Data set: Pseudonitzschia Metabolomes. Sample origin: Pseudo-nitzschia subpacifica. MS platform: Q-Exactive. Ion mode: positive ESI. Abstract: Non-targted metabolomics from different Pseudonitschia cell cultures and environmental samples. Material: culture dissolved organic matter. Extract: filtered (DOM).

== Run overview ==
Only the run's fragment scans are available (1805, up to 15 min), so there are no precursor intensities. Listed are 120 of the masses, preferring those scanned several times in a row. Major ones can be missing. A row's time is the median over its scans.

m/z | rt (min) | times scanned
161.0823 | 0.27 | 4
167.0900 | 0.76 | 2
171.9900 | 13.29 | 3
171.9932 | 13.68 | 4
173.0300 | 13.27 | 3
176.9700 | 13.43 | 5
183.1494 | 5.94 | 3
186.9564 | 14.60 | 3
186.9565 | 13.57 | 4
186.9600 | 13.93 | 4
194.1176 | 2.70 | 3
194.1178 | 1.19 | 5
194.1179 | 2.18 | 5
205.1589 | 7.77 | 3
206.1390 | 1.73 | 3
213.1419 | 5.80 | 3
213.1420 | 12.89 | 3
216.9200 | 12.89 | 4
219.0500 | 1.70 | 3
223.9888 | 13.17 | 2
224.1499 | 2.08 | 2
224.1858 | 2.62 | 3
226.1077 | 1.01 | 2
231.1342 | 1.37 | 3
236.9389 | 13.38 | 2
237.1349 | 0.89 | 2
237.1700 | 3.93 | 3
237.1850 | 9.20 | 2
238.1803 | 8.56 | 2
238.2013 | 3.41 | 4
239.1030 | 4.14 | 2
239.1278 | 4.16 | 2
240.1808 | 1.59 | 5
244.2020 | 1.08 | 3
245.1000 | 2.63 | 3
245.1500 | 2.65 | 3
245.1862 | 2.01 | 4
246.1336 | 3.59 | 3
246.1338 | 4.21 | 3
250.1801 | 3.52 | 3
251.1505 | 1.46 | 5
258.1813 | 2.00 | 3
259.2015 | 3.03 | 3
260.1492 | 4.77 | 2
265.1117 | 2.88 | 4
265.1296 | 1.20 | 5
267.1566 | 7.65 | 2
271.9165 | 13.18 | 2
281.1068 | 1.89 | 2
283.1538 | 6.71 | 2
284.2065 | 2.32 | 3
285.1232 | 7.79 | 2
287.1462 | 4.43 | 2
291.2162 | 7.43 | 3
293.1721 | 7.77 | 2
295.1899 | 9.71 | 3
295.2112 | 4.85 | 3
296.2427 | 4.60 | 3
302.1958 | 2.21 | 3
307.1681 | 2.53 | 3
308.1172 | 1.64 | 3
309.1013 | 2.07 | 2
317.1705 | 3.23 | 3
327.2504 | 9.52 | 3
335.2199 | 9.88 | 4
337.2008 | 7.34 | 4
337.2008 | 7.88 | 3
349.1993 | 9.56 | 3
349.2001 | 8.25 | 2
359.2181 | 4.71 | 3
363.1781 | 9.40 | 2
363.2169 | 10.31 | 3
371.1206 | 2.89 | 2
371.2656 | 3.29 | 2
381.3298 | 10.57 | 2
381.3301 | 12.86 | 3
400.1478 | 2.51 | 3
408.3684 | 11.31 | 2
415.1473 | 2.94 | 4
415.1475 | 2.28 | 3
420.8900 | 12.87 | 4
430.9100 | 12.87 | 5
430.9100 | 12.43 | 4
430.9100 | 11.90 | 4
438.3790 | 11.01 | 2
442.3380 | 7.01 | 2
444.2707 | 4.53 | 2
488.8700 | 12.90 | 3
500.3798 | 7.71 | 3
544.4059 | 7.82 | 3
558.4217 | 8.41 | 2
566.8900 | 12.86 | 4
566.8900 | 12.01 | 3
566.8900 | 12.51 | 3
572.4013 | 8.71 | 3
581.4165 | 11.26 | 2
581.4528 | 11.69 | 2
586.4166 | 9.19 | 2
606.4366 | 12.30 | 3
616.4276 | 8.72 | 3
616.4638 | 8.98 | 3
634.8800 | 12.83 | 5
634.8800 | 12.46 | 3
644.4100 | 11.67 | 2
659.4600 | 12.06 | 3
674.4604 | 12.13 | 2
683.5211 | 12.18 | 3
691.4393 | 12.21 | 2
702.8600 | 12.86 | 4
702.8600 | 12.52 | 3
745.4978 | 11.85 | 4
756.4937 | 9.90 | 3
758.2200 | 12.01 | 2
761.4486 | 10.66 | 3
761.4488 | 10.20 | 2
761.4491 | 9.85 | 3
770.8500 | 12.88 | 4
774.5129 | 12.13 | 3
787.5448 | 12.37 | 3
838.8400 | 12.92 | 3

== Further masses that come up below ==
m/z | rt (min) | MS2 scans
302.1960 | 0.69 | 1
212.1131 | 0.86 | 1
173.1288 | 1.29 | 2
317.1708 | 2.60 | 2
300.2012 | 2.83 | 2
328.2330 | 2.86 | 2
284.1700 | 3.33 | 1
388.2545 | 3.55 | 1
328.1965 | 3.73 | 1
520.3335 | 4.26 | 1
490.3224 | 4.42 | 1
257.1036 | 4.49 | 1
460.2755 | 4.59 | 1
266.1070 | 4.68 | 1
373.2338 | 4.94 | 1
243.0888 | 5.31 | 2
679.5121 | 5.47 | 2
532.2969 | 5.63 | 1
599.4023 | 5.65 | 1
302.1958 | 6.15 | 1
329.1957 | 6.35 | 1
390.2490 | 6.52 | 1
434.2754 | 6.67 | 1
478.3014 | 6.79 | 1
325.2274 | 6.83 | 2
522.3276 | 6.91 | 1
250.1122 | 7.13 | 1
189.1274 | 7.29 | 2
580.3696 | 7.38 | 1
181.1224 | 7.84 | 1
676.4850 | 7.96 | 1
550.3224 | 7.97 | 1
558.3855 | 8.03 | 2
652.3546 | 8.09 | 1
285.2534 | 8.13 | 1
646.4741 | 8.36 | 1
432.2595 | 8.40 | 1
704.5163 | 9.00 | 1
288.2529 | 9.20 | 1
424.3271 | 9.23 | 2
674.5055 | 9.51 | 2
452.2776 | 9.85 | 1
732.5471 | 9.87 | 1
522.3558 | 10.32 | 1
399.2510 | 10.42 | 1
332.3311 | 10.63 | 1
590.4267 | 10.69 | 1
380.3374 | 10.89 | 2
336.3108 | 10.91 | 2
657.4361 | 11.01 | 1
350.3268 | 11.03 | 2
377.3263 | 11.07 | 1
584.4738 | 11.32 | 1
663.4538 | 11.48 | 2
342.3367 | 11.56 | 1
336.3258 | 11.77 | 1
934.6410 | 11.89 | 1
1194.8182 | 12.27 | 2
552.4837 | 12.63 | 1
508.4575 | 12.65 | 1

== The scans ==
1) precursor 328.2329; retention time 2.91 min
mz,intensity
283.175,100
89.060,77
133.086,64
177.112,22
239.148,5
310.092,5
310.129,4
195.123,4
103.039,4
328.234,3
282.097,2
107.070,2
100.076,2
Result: Tentatively CCOCCOCCOCCOCCOCCOCCO (C14H30O7, [M+NH4]+). Class: Organooxygen compounds.
Assigned peaks:
  89.060: C4H9O2+
  103.039: C4H7O3+
  133.086: C6H13O3+
  177.112: C8H17O4+
  195.123: C8H19O5+
  283.175: C12H27O7+ (loss of C2H7N)
  328.234: C14H34NO7+ precursor
Chance of each structure for C14H30O7 [M+NH4]+:
  CCOCCOCCOCCOCCOCCOCCO: 0.63
  something else: 0.37

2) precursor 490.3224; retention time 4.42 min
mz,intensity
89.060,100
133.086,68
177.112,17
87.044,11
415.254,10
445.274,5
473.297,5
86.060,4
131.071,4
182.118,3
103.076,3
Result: [M+NH4]+ of C21H44O11, probably COCCOCCOCCOCCOCCOCCOCCOCCOCCOCCO. Class: Organooxygen compounds.
Assigned peaks:
  87.044: C4H7O2+
  89.060: C4H9O2+
  133.086: C6H13O3+
  177.112: C8H17O4+
  415.254: C18H39O10+ (*OCCOCCOCCOCCOCCOCCOCCOCCOCCO)
  473.297: C21H45O11+ (loss of NH3)
Chance of each structure for C21H44O11 [M+NH4]+:
  COCCOCCOCCOCCOCCOCCOCCOCCOCCOCCO: 0.72
  something else: 0.28

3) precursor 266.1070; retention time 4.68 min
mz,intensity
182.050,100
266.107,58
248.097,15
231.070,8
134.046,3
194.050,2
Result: [M+H]+ of C11H15N5OS, probably CSc1nc(NCC=C(C)CO)c2[nH]cnc2n1. Class: Imidazopyrimidines.
Assigned peaks:
  182.050: C6H8N5S+ (*Nc1nc(SC)nc2nc[nH]c12)
  231.070: C11H11N4S+ (loss of H2O + NH3)
  248.097: C11H14N5S+ (loss of H2O)
  266.107: C11H16N5OS+ precursor
Chance of each structure for C11H15N5OS [M+H]+:
  CSc1nc(NCC=C(C)CO)c2[nH]cnc2n1: 0.80
  something else: 0.20

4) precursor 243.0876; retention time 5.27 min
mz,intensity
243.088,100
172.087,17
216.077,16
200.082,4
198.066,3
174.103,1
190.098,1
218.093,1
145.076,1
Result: Neutral formula C12H10N4O2 ([M+H]+); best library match lumichrome, SMILES n1c(O)nc(O)c2nc3cc(C)c(C)cc3nc12. Compound class: Organoheterocyclic compounds / Pteridines and derivatives.
Assigned peaks:
  172.087: C10H10N3+ (loss of C2HNO2)
  198.066: C11H8N3O+ (loss of CH3NO)
  200.082: C11H10N3O+ (loss of HNCO)
  216.077: C11H10N3O2+ (loss of HCN)
  243.088: C12H11N4O2+ precursor

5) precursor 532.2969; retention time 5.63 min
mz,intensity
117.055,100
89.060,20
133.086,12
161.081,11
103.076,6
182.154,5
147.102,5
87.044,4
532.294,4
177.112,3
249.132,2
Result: Tentatively COC(=O)COCCOCCOCCOCCOCCOCCOCCOCCOCC(=O)OC or a related isomer (C22H42O13, [M+NH4]+). Class: Carboxylic acids and derivatives.
Assigned peaks:
  89.060: C4H9O2+
  103.076: C5H11O2+
  117.055: C5H9O3+
  133.086: C6H13O3+
  147.102: C7H15O3+
  161.081: C7H13O4+
  182.154: C11H20NO+
  532.294: C22H46NO13+ precursor
Chance of each structure for C22H42O13 [M+NH4]+:
  COC(=O)COCCOCCOCCOCCOCCOCCOCCOCCOCC(=O)OC: 0.42
  O=C(O)CCOCCOCCOCCOCCOCCOCCOCCOCCOCCC(=O)O: 0.26
  something else: 0.32

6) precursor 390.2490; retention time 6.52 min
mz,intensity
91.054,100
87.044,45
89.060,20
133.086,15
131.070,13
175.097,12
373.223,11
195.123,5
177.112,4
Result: [M+NH4]+ of C19H32O7, probably OCCOCCOCCOCCOCCOCCOCc1ccccc1. Class: Benzene and substituted derivatives.
Assigned peaks:
  87.044: C4H7O2+
  89.060: C4H9O2+ (*CCOCCO)
  91.054: C7H7+ benzyl/tropylium
  131.070: C6H11O3+
  133.086: C6H13O3+ (*CCOCCOCCO)
  175.097: C8H15O4+
  195.123: C8H19O5+ (*OCCOCCOCCOCCO)
  373.223: C19H33O7+ (loss of NH3)
Chance of each structure for C19H32O7 [M+NH4]+:
  OCCOCCOCCOCCOCCOCCOCc1ccccc1: 0.74
  something else: 0.26

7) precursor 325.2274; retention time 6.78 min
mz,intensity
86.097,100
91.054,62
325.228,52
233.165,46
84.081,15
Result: Level 2: Denatonium | C21H29N2O | [M]+ | CC[N+](CC)(CC(=O)Nc1c(C)cccc1C)Cc1ccccc1. Belongs to Organic acids and derivatives > Carboxylic acids and derivatives.
Assigned peaks:
  84.081: C5H10N+
  86.097: C5H12N+
  91.054: C7H7+ benzyl/tropylium
  233.165: C14H21N2O+ (loss of C7H8)
  325.228: C21H29N2O+ precursor

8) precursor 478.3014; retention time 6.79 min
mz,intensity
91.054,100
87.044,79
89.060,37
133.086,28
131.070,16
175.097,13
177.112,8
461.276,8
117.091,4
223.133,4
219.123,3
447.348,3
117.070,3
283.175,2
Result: Tentatively OCCOCCOCCOCCOCCOCCOCCOCCOCc1ccccc1 (C23H40O9, [M+NH4]+). Class: Benzene and substituted derivatives.
Assigned peaks:
  87.044: C4H7O2+
  89.060: C4H9O2+
  91.054: C7H7+
  117.091: C6H13O2+
  131.070: C6H11O3+
  133.086: C6H13O3+
  175.097: C8H15O4+
  177.112: C8H17O4+
  461.276: C23H41O9+ (loss of NH3)
Chance of each structure for C23H40O9 [M+NH4]+:
  OCCOCCOCCOCCOCCOCCOCCOCCOCc1ccccc1: 0.63
  OCCOCCOCCOCCOCCOCCOCCOCC(O)Cc1ccccc1: 0.03
  something else: 0.34

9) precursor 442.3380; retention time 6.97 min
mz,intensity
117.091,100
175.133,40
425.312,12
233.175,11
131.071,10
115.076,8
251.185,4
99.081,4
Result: [M+NH4]+ of C21H44O8, probably PPG (7), CC(O)COC(C)COC(C)COC(C)COC(C)COC(C)COC(C)CO. Class: Organooxygen compounds.
Assigned peaks:
  115.076: C6H11O2+
  117.091: C6H13O2+
  131.071: C6H11O3+
  175.133: C9H19O3+
  233.175: C12H25O4+
  251.185: C12H27O5+
  425.312: C21H45O8+ (loss of NH3)
Chance of each structure for C21H44O8 [M+NH4]+:
  PPG (7), CC(O)COC(C)COC(C)COC(C)COC(C)COC(C)COC(C)CO: 0.76
  CC(O)COCC(C)OCC(C)OCC(C)OCC(C)OCC(C)OCC(C)O: 0.04
  something else: 0.20

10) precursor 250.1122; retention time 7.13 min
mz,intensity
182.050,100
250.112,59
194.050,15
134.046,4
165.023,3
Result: Tentatively N-(3-methylbut-2-enyl)-2-methylsulfanyl-7H-purin-6-amine, CSc1nc(NCC=C(C)C)c2[nH]cnc2n1 (C11H15N5S, [M+H]+).
Assigned peaks:
  134.046: C5H4N5+
  182.050: C6H8N5S+ (loss of C5H8)
  194.050: C7H8N5S+ (loss of C4H8)
  250.112: C11H16N5S+ precursor
Chance of each structure for C11H15N5S [M+H]+:
  N-(3-methylbut-2-enyl)-2-methylsulfanyl-7H-purin-6-amine, CSc1nc(NCC=C(C)C)c2[nH]cnc2n1: 0.61
  something else: 0.39

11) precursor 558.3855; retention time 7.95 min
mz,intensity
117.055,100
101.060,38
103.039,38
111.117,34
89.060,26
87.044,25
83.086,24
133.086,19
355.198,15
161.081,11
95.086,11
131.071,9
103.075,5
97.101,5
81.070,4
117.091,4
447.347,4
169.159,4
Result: Tentatively CCCCCCCOCCOCCOCCOCCOCCOCCOCCOCCOCC(=O)OC or a related isomer (C26H52O11, [M+NH4]+). Class: Carboxylic acids and derivatives.
Assigned peaks:
  81.070: C6H9+
  83.086: C6H11+
  87.044: C4H7O2+
  89.060: C4H9O2+
  95.086: C7H11+
  97.101: C7H13+
  101.060: C5H9O2+
  103.039: C4H7O3+
  103.075: C5H11O2+
  111.117: C8H15+
  117.055: C5H9O3+
  117.091: C6H13O2+
  131.071: C6H11O3+
  133.086: C6H13O3+
  161.081: C7H13O4+

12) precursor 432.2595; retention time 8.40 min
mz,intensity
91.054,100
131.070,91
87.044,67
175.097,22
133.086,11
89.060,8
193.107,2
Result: Tentatively COC(=O)CCOCCOCCOCCOCCOCCOCc1ccccc1 (C21H34O8, [M+NH4]+). Class: Benzene and substituted derivatives.
Assigned peaks:
  87.044: C4H7O2+
  89.060: C4H9O2+
  91.054: C7H7+
  131.070: C6H11O3+
  133.086: C6H13O3+
  175.097: C8H15O4+
Chance of each structure for C21H34O8 [M+NH4]+:
  COC(=O)CCOCCOCCOCCOCCOCCOCc1ccccc1: 0.62
  CC(=O)OCCOCCOCCOCCOCCOCCOCc1ccccc1: 0.06
  something else: 0.32

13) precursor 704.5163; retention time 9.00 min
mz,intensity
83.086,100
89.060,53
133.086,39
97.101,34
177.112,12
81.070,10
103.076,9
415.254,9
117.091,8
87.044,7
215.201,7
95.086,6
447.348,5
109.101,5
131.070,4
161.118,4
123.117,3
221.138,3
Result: Tentatively CCCCCCCCCCOCCOCCOCCOCCOCCOCCOCCOCCOCCOCCOCCOCCO or a related isomer (C34H70O13, [M+NH4]+). Class: Organooxygen compounds.
Assigned peaks:
  81.070: C6H9+
  83.086: C6H11+
  87.044: C4H7O2+
  89.060: C4H9O2+
  95.086: C7H11+
  97.101: C7H13+
  103.076: C5H11O2+
  109.101: C8H13+
  117.091: C6H13O2+
  131.070: C6H11O3+
  133.086: C6H13O3+
  177.112: C8H17O4+
  215.201: C13H27O2+
  415.254: C18H39O10+

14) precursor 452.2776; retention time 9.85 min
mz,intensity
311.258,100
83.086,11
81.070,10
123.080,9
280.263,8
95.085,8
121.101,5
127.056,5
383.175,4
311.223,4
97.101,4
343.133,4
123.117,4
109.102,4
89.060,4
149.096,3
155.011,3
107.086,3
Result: [M+H]+ of LPE 16:1, C21H42NO7P (rule-based lipid annotation).
Assigned peaks:
  81.070: C6H9+
  83.086: C6H11+
  95.085: C7H11+
  97.101: C7H13+
  121.101: C9H13+
  123.080: C8H11O+
  280.263: C18H34NO+
  311.258: C19H35O3+

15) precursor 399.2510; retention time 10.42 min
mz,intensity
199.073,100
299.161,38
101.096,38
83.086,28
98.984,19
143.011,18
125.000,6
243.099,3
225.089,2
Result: Putatively Tri(butoxyethyl)phosphate (C18H39O7P, [M+H]+): CCCCOCCOP(=O)(OCCOCCCC)OCCOCCCC. Belongs to Organic phosphoric acids and derivatives.
Assigned peaks:
  83.086: C6H11+
  98.984: H4O4P+
  101.096: C6H13O+ (*CCOCCCC)
  125.000: C2H6O4P+
  143.011: C2H8O5P+
  199.073: C6H16O5P+
  225.089: C8H18O5P+
  243.099: C8H20O6P+
  299.161: C12H28O6P+ (*OP(=O)(OCCOCCCC)OCCOCCCC)

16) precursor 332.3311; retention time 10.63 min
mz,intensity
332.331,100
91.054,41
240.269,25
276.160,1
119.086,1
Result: [M]+ of C23H42N: Benzyl-dimethyl-tetradecylammonium, CCCCCCCCCCCCCC[N+](C)(C)Cc1ccccc1, or an isomer much like it. Class: Benzene and substituted derivatives.
Assigned peaks:
  91.054: C7H7+
  240.269: C16H34N+ (loss of C7H8)
  332.331: C23H42N+ precursor

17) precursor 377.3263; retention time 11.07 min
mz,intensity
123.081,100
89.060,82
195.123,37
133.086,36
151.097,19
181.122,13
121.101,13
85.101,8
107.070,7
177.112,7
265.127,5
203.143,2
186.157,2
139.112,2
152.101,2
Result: Tentatively 2-[2-[2-(2-tridecoxyethoxy)ethoxy]ethoxy]ethanol, CCCCCCCCCCCCCOCCOCCOCCOCCO or a related isomer (C21H44O5, [M+H]+). Class: Organooxygen compounds.
Assigned peaks:
  85.101: C6H13+
  107.070: C4H11O3+
  121.101: C9H13+
  123.081: C8H11O+
  151.097: C6H15O4+
  181.122: C11H17O2+
  195.123: C8H19O5+

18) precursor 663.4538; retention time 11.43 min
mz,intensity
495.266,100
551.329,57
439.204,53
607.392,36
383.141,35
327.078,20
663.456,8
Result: [M+H]+, C42H63O4P, CC(C)(C)c1ccc(OP(=O)(Oc2ccc(C(C)(C)C)cc2C(C)(C)C)Oc2ccc(C(C)(C)C)cc2C(C)(C)C)c(C(C)(C)C)c1, Tris(2,4-di-tert-butylphenyl)phosphate [level 2]. Compound class: Organic acids and derivatives > Organic phosphoric acids and derivatives.
Assigned peaks:
  383.141: C22H24O4P+
  439.204: C26H32O4P+
  495.266: C30H40O4P+
  551.329: C34H48O4P+
  607.392: C38H56O4P+ (loss of C4H8)
  663.456: C42H64O4P+ precursor

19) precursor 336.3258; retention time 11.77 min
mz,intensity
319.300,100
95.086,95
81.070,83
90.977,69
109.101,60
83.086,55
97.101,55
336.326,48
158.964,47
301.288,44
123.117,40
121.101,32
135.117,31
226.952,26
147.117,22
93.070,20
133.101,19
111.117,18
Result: A weak lead: FA 22:2 amide, C22H41NO, [M+H]+.
Assigned peaks:
  81.070: C6H9+
  83.086: C6H11+
  93.070: C7H9+
  95.086: C7H11+
  97.101: C7H13+
  109.101: C8H13+
  111.117: C8H15+
  121.101: C9H13+
  123.117: C9H15+
  133.101: C10H13+
  135.117: C10H15+
  147.117: C11H15+
  301.288: C22H37+ (loss of H2O + NH3)
  319.300: C22H39O+ (loss of NH3)
  336.326: C22H42NO+ precursor

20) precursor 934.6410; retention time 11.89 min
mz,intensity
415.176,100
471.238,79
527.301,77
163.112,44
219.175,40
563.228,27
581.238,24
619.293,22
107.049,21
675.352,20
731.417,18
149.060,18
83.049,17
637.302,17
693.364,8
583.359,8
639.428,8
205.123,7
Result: [M+NH4]+ of C56H84O10, probably CC(C)(C)c1cc(CCC(=O)OCC(CO)(COC(=O)CCc2cc(C(C)(C)C)c(O)c(C(C)(C)C)c2)COC(=O)CCc2cc(C(C)(C)C)c(O)c(C(C)(C)C)c2)cc(C(C)(C)C)c1O.
Assigned peaks:
  83.049: C5H7O+
  107.049: C7H7O+ hydroxybenzyl
  149.060: C9H9O2+
  163.112: C11H15O+
  205.123: C13H17O2+
  219.175: C15H23O+ (*Cc1cc(C(C)(C)C)c(O)c(C(C)(C)C)c1)
  415.176: C23H27O7+
  471.238: C27H35O7+
  527.301: C31H43O7+
  581.238: C32H37O10+
  637.302: C36H45O10+
  639.428: C39H59O7+
  693.364: C40H53O10+
Chance of each structure for C56H84O10 [M+NH4]+:
  CC(C)(C)c1cc(CCC(=O)OCC(CO)(COC(=O)CCc2cc(C(C)(C)C)c(O)c(C(C)(C)C)c2)COC(=O)CCc2cc(C(C)(C)C)c(O)c(C(C)(C)C)c2)cc(C(C)(C)C)c1O: 0.75
  something else: 0.25

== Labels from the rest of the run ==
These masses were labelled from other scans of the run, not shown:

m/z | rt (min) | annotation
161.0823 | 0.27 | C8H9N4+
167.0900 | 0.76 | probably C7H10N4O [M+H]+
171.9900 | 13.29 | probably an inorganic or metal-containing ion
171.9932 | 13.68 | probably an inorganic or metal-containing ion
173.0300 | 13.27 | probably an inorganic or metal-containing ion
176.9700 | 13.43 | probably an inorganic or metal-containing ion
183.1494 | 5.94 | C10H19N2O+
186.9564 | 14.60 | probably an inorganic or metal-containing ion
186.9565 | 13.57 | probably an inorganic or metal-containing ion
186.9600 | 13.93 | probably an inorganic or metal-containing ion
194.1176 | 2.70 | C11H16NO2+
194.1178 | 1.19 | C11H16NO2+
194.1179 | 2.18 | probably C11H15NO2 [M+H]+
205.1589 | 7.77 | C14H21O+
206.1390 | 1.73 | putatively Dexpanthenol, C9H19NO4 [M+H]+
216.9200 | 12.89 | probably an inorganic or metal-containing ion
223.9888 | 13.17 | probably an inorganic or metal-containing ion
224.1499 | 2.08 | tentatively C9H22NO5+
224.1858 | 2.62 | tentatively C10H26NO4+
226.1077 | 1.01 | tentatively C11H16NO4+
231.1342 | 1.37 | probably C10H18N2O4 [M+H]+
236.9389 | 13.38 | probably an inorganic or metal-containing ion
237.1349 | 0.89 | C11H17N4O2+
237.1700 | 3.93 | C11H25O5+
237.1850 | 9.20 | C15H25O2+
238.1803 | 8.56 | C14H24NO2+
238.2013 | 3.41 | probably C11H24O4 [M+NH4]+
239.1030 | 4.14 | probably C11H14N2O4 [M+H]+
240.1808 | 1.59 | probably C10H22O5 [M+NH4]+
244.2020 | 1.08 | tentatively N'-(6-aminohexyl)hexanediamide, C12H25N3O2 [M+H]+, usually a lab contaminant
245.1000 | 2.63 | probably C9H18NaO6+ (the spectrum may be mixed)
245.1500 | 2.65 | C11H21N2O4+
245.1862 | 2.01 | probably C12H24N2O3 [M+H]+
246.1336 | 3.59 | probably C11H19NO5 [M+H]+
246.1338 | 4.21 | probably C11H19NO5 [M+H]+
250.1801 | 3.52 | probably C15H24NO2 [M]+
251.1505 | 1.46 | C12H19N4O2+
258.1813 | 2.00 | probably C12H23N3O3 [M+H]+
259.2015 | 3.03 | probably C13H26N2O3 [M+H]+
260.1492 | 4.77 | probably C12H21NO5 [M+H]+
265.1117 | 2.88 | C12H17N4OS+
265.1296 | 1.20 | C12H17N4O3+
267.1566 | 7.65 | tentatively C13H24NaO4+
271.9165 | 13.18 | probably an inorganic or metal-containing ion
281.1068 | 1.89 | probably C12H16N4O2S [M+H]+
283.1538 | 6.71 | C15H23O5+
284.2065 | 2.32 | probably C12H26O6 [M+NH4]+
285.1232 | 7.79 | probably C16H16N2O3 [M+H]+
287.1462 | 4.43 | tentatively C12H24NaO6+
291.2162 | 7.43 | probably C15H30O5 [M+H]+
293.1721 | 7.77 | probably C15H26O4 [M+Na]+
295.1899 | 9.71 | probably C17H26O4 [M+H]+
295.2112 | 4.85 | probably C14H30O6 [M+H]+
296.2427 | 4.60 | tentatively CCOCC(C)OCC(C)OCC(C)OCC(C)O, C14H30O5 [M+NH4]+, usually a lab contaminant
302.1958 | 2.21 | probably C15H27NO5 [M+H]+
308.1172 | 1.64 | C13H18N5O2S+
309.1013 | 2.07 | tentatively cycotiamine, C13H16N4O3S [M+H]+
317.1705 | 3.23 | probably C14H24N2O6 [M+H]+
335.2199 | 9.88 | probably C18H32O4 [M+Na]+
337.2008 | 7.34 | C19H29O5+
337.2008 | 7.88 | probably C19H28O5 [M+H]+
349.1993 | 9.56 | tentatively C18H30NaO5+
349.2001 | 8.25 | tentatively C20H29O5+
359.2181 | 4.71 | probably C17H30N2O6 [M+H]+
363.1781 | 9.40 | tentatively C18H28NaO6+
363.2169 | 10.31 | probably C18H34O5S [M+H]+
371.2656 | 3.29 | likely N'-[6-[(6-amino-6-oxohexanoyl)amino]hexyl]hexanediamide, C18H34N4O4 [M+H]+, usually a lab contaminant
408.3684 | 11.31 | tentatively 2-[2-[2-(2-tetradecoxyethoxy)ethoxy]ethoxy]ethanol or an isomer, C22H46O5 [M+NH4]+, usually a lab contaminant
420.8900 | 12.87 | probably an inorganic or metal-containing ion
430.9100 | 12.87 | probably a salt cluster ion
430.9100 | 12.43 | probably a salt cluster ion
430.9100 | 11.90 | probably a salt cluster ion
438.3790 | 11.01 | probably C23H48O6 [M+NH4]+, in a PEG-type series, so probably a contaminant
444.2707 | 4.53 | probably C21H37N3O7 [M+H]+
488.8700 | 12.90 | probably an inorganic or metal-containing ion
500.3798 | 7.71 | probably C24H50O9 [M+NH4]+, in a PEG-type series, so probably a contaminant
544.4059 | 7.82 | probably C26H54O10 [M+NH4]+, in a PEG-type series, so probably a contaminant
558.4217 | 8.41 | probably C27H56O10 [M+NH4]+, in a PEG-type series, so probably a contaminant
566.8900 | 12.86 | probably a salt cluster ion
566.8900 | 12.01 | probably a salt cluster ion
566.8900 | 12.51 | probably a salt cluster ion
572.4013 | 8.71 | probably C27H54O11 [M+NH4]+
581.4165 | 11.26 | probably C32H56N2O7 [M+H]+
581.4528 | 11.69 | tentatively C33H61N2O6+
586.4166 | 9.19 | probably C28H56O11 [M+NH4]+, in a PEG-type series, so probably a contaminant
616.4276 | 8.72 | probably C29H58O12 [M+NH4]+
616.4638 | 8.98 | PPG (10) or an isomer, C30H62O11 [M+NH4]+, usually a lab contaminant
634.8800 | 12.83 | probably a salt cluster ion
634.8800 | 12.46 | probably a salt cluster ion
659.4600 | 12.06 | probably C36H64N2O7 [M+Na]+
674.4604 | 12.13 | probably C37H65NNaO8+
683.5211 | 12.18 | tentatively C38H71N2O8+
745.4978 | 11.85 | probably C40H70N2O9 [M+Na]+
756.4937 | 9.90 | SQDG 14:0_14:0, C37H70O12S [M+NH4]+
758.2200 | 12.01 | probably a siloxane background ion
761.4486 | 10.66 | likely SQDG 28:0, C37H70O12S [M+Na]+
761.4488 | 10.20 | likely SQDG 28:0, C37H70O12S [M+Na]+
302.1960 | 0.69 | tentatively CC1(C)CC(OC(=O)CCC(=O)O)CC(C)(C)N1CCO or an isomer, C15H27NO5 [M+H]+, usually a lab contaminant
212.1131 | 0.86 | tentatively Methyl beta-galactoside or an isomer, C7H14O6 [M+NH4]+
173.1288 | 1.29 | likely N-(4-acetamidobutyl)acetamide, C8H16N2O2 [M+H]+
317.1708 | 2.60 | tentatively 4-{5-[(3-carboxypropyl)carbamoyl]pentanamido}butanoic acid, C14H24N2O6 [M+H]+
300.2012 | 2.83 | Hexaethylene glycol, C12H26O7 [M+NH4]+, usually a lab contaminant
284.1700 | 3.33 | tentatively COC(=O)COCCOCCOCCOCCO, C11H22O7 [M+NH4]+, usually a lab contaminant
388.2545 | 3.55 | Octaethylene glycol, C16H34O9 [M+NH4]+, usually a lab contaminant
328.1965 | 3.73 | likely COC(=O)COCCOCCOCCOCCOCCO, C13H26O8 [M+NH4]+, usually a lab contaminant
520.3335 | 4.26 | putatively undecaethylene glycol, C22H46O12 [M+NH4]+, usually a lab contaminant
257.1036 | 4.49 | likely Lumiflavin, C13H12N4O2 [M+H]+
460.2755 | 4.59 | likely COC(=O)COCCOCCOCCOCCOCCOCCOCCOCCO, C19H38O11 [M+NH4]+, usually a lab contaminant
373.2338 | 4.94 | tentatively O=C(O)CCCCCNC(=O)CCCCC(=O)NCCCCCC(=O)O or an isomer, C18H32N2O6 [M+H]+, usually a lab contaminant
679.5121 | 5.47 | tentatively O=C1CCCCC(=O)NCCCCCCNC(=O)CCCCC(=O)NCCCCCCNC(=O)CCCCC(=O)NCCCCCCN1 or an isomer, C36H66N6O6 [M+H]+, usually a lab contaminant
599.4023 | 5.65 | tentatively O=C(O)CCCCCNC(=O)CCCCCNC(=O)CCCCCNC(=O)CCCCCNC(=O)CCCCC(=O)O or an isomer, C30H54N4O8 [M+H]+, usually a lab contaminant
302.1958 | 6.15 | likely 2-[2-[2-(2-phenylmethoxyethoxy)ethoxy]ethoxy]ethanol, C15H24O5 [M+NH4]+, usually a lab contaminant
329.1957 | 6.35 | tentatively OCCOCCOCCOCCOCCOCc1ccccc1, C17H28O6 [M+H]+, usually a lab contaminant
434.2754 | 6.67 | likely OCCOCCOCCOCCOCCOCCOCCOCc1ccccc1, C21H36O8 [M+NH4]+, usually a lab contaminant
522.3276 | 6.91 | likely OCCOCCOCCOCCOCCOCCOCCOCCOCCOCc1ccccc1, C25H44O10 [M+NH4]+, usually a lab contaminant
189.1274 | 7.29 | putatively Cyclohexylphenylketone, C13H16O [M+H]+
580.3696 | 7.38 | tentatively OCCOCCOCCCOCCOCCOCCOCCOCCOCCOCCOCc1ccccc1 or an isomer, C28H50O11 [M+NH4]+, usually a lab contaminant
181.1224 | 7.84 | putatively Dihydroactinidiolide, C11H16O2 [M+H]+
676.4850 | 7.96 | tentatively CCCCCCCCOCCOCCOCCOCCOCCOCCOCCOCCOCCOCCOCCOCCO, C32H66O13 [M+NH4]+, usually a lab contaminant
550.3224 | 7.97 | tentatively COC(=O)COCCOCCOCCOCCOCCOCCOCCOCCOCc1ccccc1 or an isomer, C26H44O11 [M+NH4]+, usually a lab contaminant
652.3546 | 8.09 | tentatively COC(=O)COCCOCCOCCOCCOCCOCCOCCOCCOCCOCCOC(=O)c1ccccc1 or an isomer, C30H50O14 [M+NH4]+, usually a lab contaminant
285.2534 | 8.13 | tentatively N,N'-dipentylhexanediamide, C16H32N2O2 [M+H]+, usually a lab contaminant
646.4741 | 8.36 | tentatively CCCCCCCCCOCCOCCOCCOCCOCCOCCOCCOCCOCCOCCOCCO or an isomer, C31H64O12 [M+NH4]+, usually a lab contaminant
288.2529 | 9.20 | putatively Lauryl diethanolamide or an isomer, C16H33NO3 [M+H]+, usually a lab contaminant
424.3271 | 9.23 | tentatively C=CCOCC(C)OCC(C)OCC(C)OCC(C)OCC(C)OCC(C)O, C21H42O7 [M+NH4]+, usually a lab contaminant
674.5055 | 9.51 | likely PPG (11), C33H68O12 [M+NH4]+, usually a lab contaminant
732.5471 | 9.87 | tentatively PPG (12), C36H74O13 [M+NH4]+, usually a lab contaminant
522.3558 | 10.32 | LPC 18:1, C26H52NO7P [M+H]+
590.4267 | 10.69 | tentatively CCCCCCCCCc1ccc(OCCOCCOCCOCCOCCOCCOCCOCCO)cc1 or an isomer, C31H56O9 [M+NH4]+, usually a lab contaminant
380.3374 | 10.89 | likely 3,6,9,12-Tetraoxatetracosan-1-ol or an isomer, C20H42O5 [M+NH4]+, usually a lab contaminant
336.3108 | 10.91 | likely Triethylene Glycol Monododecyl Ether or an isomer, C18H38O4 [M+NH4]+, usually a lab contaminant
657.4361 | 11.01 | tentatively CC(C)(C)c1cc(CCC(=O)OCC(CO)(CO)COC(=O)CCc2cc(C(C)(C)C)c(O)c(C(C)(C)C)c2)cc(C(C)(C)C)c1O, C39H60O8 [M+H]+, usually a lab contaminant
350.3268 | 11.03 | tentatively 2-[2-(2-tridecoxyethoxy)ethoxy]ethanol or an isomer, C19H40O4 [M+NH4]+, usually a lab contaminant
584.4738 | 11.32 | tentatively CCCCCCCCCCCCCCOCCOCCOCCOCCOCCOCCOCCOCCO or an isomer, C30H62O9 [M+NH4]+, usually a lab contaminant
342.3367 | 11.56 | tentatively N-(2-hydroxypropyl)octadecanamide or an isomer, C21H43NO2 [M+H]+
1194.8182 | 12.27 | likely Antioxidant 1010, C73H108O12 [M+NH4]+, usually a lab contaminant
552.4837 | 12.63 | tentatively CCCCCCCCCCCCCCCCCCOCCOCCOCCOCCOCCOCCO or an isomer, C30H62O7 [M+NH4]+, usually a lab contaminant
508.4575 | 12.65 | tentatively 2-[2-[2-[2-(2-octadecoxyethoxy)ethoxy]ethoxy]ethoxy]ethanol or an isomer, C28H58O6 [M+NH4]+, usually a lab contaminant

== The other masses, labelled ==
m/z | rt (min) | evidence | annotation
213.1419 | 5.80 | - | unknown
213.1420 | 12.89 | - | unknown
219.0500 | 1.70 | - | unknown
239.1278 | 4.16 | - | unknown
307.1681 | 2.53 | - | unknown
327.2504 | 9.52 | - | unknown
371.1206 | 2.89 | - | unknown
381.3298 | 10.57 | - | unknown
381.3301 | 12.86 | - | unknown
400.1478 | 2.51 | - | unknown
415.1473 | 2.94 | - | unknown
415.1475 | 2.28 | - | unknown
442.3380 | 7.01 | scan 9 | likely PPG (7), C21H44O8 [M+NH4]+, usually a lab contaminant
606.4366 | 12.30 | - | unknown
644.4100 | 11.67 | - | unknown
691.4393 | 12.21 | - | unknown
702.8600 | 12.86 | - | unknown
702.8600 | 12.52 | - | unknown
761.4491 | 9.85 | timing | probably [M+Na]+ of the molecule that gives 756.4937 (SQDG 14:0_14:0)
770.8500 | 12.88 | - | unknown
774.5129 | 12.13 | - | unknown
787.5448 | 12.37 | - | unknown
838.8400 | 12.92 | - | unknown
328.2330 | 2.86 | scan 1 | tentatively CCOCCOCCOCCOCCOCCOCCO, C14H30O7 [M+NH4]+, usually a lab contaminant
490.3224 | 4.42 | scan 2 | likely COCCOCCOCCOCCOCCOCCOCCOCCOCCOCCO, C21H44O11 [M+NH4]+, usually a lab contaminant
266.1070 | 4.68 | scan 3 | likely CSc1nc(NCC=C(C)CO)c2[nH]cnc2n1, C11H15N5OS [M+H]+
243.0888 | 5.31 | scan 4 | putatively lumichrome, C12H10N4O2 [M+H]+
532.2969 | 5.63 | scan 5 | tentatively COC(=O)COCCOCCOCCOCCOCCOCCOCCOCCOCC(=O)OC or an isomer, C22H42O13 [M+NH4]+, usually a lab contaminant
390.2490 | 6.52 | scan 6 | likely OCCOCCOCCOCCOCCOCCOCc1ccccc1, C19H32O7 [M+NH4]+, usually a lab contaminant
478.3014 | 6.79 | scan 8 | tentatively OCCOCCOCCOCCOCCOCCOCCOCCOCc1ccccc1, C23H40O9 [M+NH4]+, usually a lab contaminant
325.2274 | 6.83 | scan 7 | putatively Denatonium, C21H29N2O [M]+, usually a lab contaminant
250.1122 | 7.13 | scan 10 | tentatively N-(3-methylbut-2-enyl)-2-methylsulfanyl-7H-purin-6-amine, C11H15N5S [M+H]+
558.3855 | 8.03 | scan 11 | tentatively CCCCCCCOCCOCCOCCOCCOCCOCCOCCOCCOCC(=O)OC or an isomer, C26H52O11 [M+NH4]+, usually a lab contaminant
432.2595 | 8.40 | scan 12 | tentatively COC(=O)CCOCCOCCOCCOCCOCCOCc1ccccc1, C21H34O8 [M+NH4]+, usually a lab contaminant
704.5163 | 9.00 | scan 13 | tentatively CCCCCCCCCCOCCOCCOCCOCCOCCOCCOCCOCCOCCOCCOCCOCCO or an isomer, C34H70O13 [M+NH4]+, usually a lab contaminant
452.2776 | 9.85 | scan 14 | LPE 16:1, C21H42NO7P [M+H]+
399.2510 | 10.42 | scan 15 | putatively Tri(butoxyethyl)phosphate, C18H39O7P [M+H]+, usually a lab contaminant
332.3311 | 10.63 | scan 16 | Benzyl-dimethyl-tetradecylammonium or an isomer, C23H42N [M]+, usually a lab contaminant
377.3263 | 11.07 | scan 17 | tentatively 2-[2-[2-(2-tridecoxyethoxy)ethoxy]ethoxy]ethanol or an isomer, C21H44O5 [M+H]+, usually a lab contaminant
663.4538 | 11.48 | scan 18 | putatively Tris(2,4-di-tert-butylphenyl)phosphate, C42H63O4P [M+H]+, usually a lab contaminant
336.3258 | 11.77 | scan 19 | tentatively FA 22:2 amide, C22H41NO [M+H]+, usually a lab contaminant
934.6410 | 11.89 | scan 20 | likely CC(C)(C)c1cc(CCC(=O)OCC(CO)(COC(=O)CCc2cc(C(C)(C)C)c(O)c(C(C)(C)C)c2)COC(=O)CCc2cc(C(C)(C)C)c(O)c(C(C)(C)C)c2)cc(C(C)(C)C)c1O, C56H84O10 [M+NH4]+, usually a lab contaminant

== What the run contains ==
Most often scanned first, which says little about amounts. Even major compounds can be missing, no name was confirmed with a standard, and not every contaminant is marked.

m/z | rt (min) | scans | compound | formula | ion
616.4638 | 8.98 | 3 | PPG (10) or an isomer, usually a lab contaminant | C30H62O11 | [M+NH4]+
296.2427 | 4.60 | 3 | tentatively CCOCC(C)OCC(C)OCC(C)OCC(C)O, usually a lab contaminant | C14H30O5 | [M+NH4]+
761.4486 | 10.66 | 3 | likely SQDG 28:0 | C37H70O12S | [M+Na]+
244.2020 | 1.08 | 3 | tentatively N'-(6-aminohexyl)hexanediamide, usually a lab contaminant | C12H25N3O2 | [M+H]+
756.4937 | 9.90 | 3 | SQDG 14:0_14:0 | C37H70O12S | [M+NH4]+
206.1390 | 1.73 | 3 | putatively Dexpanthenol | C9H19NO4 | [M+H]+
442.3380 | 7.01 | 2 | likely PPG (7), usually a lab contaminant | C21H44O8 | [M+NH4]+
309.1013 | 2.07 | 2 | tentatively cycotiamine | C13H16N4O3S | [M+H]+
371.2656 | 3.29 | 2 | likely N'-[6-[(6-amino-6-oxohexanoyl)amino]hexyl]hexanediamide, usually a lab contaminant | C18H34N4O4 | [M+H]+
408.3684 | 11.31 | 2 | tentatively 2-[2-[2-(2-tetradecoxyethoxy)ethoxy]ethoxy]ethanol or an isomer, usually a lab contaminant | C22H46O5 | [M+NH4]+
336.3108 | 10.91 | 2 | likely Triethylene Glycol Monododecyl Ether or an isomer, usually a lab contaminant | C18H38O4 | [M+NH4]+
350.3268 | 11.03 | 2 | tentatively 2-[2-(2-tridecoxyethoxy)ethoxy]ethanol or an isomer, usually a lab contaminant | C19H40O4 | [M+NH4]+
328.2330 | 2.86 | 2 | tentatively CCOCCOCCOCCOCCOCCOCCO, usually a lab contaminant | C14H30O7 | [M+NH4]+
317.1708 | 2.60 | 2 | tentatively 4-{5-[(3-carboxypropyl)carbamoyl]pentanamido}butanoic acid | C14H24N2O6 | [M+H]+
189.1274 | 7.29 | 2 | putatively Cyclohexylphenylketone | C13H16O | [M+H]+
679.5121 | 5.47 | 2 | tentatively O=C1CCCCC(=O)NCCCCCCNC(=O)CCCCC(=O)NCCCCCCNC(=O)CCCCC(=O)NCCCCCCN1 or an isomer, usually a lab contaminant | C36H66N6O6 | [M+H]+
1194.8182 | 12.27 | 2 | likely Antioxidant 1010, usually a lab contaminant | C73H108O12 | [M+NH4]+
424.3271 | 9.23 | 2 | tentatively C=CCOCC(C)OCC(C)OCC(C)OCC(C)OCC(C)OCC(C)O, usually a lab contaminant | C21H42O7 | [M+NH4]+
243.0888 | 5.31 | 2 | putatively lumichrome | C12H10N4O2 | [M+H]+
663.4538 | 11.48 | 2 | putatively Tris(2,4-di-tert-butylphenyl)phosphate, usually a lab contaminant | C42H63O4P | [M+H]+
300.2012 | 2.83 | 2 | Hexaethylene glycol, usually a lab contaminant | C12H26O7 | [M+NH4]+
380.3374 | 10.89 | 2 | likely 3,6,9,12-Tetraoxatetracosan-1-ol or an isomer, usually a lab contaminant | C20H42O5 | [M+NH4]+
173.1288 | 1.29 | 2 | likely N-(4-acetamidobutyl)acetamide | C8H16N2O2 | [M+H]+
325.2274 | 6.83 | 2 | putatively Denatonium, usually a lab contaminant | C21H29N2O | [M]+
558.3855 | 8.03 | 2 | tentatively CCCCCCCOCCOCCOCCOCCOCCOCCOCCOCCOCC(=O)OC or an isomer, usually a lab contaminant | C26H52O11 | [M+NH4]+
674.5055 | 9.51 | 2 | likely PPG (11), usually a lab contaminant | C33H68O12 | [M+NH4]+
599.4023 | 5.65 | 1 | tentatively O=C(O)CCCCCNC(=O)CCCCCNC(=O)CCCCCNC(=O)CCCCCNC(=O)CCCCC(=O)O or an isomer, usually a lab contaminant | C30H54N4O8 | [M+H]+
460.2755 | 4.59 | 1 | likely COC(=O)COCCOCCOCCOCCOCCOCCOCCOCCO, usually a lab contaminant | C19H38O11 | [M+NH4]+
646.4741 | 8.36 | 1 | tentatively CCCCCCCCCOCCOCCOCCOCCOCCOCCOCCOCCOCCOCCOCCO or an isomer, usually a lab contaminant | C31H64O12 | [M+NH4]+
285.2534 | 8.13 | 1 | tentatively N,N'-dipentylhexanediamide, usually a lab contaminant | C16H32N2O2 | [M+H]+
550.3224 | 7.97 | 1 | tentatively COC(=O)COCCOCCOCCOCCOCCOCCOCCOCCOCc1ccccc1 or an isomer, usually a lab contaminant | C26H44O11 | [M+NH4]+
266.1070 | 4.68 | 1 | likely CSc1nc(NCC=C(C)CO)c2[nH]cnc2n1 | C11H15N5OS | [M+H]+
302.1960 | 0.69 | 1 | tentatively CC1(C)CC(OC(=O)CCC(=O)O)CC(C)(C)N1CCO or an isomer, usually a lab contaminant | C15H27NO5 | [M+H]+
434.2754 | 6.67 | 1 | likely OCCOCCOCCOCCOCCOCCOCCOCc1ccccc1, usually a lab contaminant | C21H36O8 | [M+NH4]+
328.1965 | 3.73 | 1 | likely COC(=O)COCCOCCOCCOCCOCCO, usually a lab contaminant | C13H26O8 | [M+NH4]+
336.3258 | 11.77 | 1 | tentatively FA 22:2 amide, usually a lab contaminant | C22H41NO | [M+H]+
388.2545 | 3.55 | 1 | Octaethylene glycol, usually a lab contaminant | C16H34O9 | [M+NH4]+
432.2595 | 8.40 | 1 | tentatively COC(=O)CCOCCOCCOCCOCCOCCOCc1ccccc1, usually a lab contaminant | C21H34O8 | [M+NH4]+
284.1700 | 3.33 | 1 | tentatively COC(=O)COCCOCCOCCOCCO, usually a lab contaminant | C11H22O7 | [M+NH4]+
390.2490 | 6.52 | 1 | likely OCCOCCOCCOCCOCCOCCOCc1ccccc1, usually a lab contaminant | C19H32O7 | [M+NH4]+
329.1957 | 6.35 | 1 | tentatively OCCOCCOCCOCCOCCOCc1ccccc1, usually a lab contaminant | C17H28O6 | [M+H]+
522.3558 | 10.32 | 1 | LPC 18:1 | C26H52NO7P | [M+H]+
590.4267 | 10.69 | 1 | tentatively CCCCCCCCCc1ccc(OCCOCCOCCOCCOCCOCCOCCOCCO)cc1 or an isomer, usually a lab contaminant | C31H56O9 | [M+NH4]+
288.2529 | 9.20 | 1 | putatively Lauryl diethanolamide or an isomer, usually a lab contaminant | C16H33NO3 | [M+H]+
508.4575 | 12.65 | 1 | tentatively 2-[2-[2-[2-(2-octadecoxyethoxy)ethoxy]ethoxy]ethoxy]ethanol or an isomer, usually a lab contaminant | C28H58O6 | [M+NH4]+
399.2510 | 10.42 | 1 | putatively Tri(butoxyethyl)phosphate, usually a lab contaminant | C18H39O7P | [M+H]+
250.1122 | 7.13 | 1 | tentatively N-(3-methylbut-2-enyl)-2-methylsulfanyl-7H-purin-6-amine | C11H15N5S | [M+H]+
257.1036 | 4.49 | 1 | likely Lumiflavin | C13H12N4O2 | [M+H]+
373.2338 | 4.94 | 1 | tentatively O=C(O)CCCCCNC(=O)CCCCC(=O)NCCCCCC(=O)O or an isomer, usually a lab contaminant | C18H32N2O6 | [M+H]+
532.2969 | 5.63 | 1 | tentatively COC(=O)COCCOCCOCCOCCOCCOCCOCCOCCOCC(=O)OC or an isomer, usually a lab contaminant | C22H42O13 | [M+NH4]+
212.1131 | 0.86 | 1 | tentatively Methyl beta-galactoside or an isomer | C7H14O6 | [M+NH4]+
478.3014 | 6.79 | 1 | tentatively OCCOCCOCCOCCOCCOCCOCCOCCOCc1ccccc1, usually a lab contaminant | C23H40O9 | [M+NH4]+
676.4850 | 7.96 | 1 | tentatively CCCCCCCCOCCOCCOCCOCCOCCOCCOCCOCCOCCOCCOCCOCCO, usually a lab contaminant | C32H66O13 | [M+NH4]+
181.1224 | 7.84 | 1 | putatively Dihydroactinidiolide | C11H16O2 | [M+H]+
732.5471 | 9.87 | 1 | tentatively PPG (12), usually a lab contaminant | C36H74O13 | [M+NH4]+
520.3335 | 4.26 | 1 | putatively undecaethylene glycol, usually a lab contaminant | C22H46O12 | [M+NH4]+
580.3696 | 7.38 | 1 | tentatively OCCOCCOCCCOCCOCCOCCOCCOCCOCCOCCOCc1ccccc1 or an isomer, usually a lab contaminant | C28H50O11 | [M+NH4]+
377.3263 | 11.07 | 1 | tentatively 2-[2-[2-(2-tridecoxyethoxy)ethoxy]ethoxy]ethanol or an isomer, usually a lab contaminant | C21H44O5 | [M+H]+
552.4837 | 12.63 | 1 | tentatively CCCCCCCCCCCCCCCCCCOCCOCCOCCOCCOCCOCCO or an isomer, usually a lab contaminant | C30H62O7 | [M+NH4]+
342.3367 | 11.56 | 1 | tentatively N-(2-hydroxypropyl)octadecanamide or an isomer | C21H43NO2 | [M+H]+
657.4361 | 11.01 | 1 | tentatively CC(C)(C)c1cc(CCC(=O)OCC(CO)(CO)COC(=O)CCc2cc(C(C)(C)C)c(O)c(C(C)(C)C)c2)cc(C(C)(C)C)c1O, usually a lab contaminant | C39H60O8 | [M+H]+
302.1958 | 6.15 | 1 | likely 2-[2-[2-(2-phenylmethoxyethoxy)ethoxy]ethoxy]ethanol, usually a lab contaminant | C15H24O5 | [M+NH4]+
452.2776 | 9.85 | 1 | LPE 16:1 | C21H42NO7P | [M+H]+
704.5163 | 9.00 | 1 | tentatively CCCCCCCCCCOCCOCCOCCOCCOCCOCCOCCOCCOCCOCCOCCOCCO or an isomer, usually a lab contaminant | C34H70O13 | [M+NH4]+
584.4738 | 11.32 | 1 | tentatively CCCCCCCCCCCCCCOCCOCCOCCOCCOCCOCCOCCOCCO or an isomer, usually a lab contaminant | C30H62O9 | [M+NH4]+
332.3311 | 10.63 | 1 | Benzyl-dimethyl-tetradecylammonium or an isomer, usually a lab contaminant | C23H42N | [M]+
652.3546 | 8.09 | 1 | tentatively COC(=O)COCCOCCOCCOCCOCCOCCOCCOCCOCCOCCOC(=O)c1ccccc1 or an isomer, usually a lab contaminant | C30H50O14 | [M+NH4]+
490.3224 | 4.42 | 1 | likely COCCOCCOCCOCCOCCOCCOCCOCCOCCOCCO, usually a lab contaminant | C21H44O11 | [M+NH4]+
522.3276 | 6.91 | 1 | likely OCCOCCOCCOCCOCCOCCOCCOCCOCCOCc1ccccc1, usually a lab contaminant | C25H44O10 | [M+NH4]+
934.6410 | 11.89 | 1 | likely CC(C)(C)c1cc(CCC(=O)OCC(CO)(COC(=O)CCc2cc(C(C)(C)C)c(O)c(C(C)(C)C)c2)COC(=O)CCc2cc(C(C)(C)C)c(O)c(C(C)(C)C)c2)cc(C(C)(C)C)c1O, usually a lab contaminant | C56H84O10 | [M+NH4]+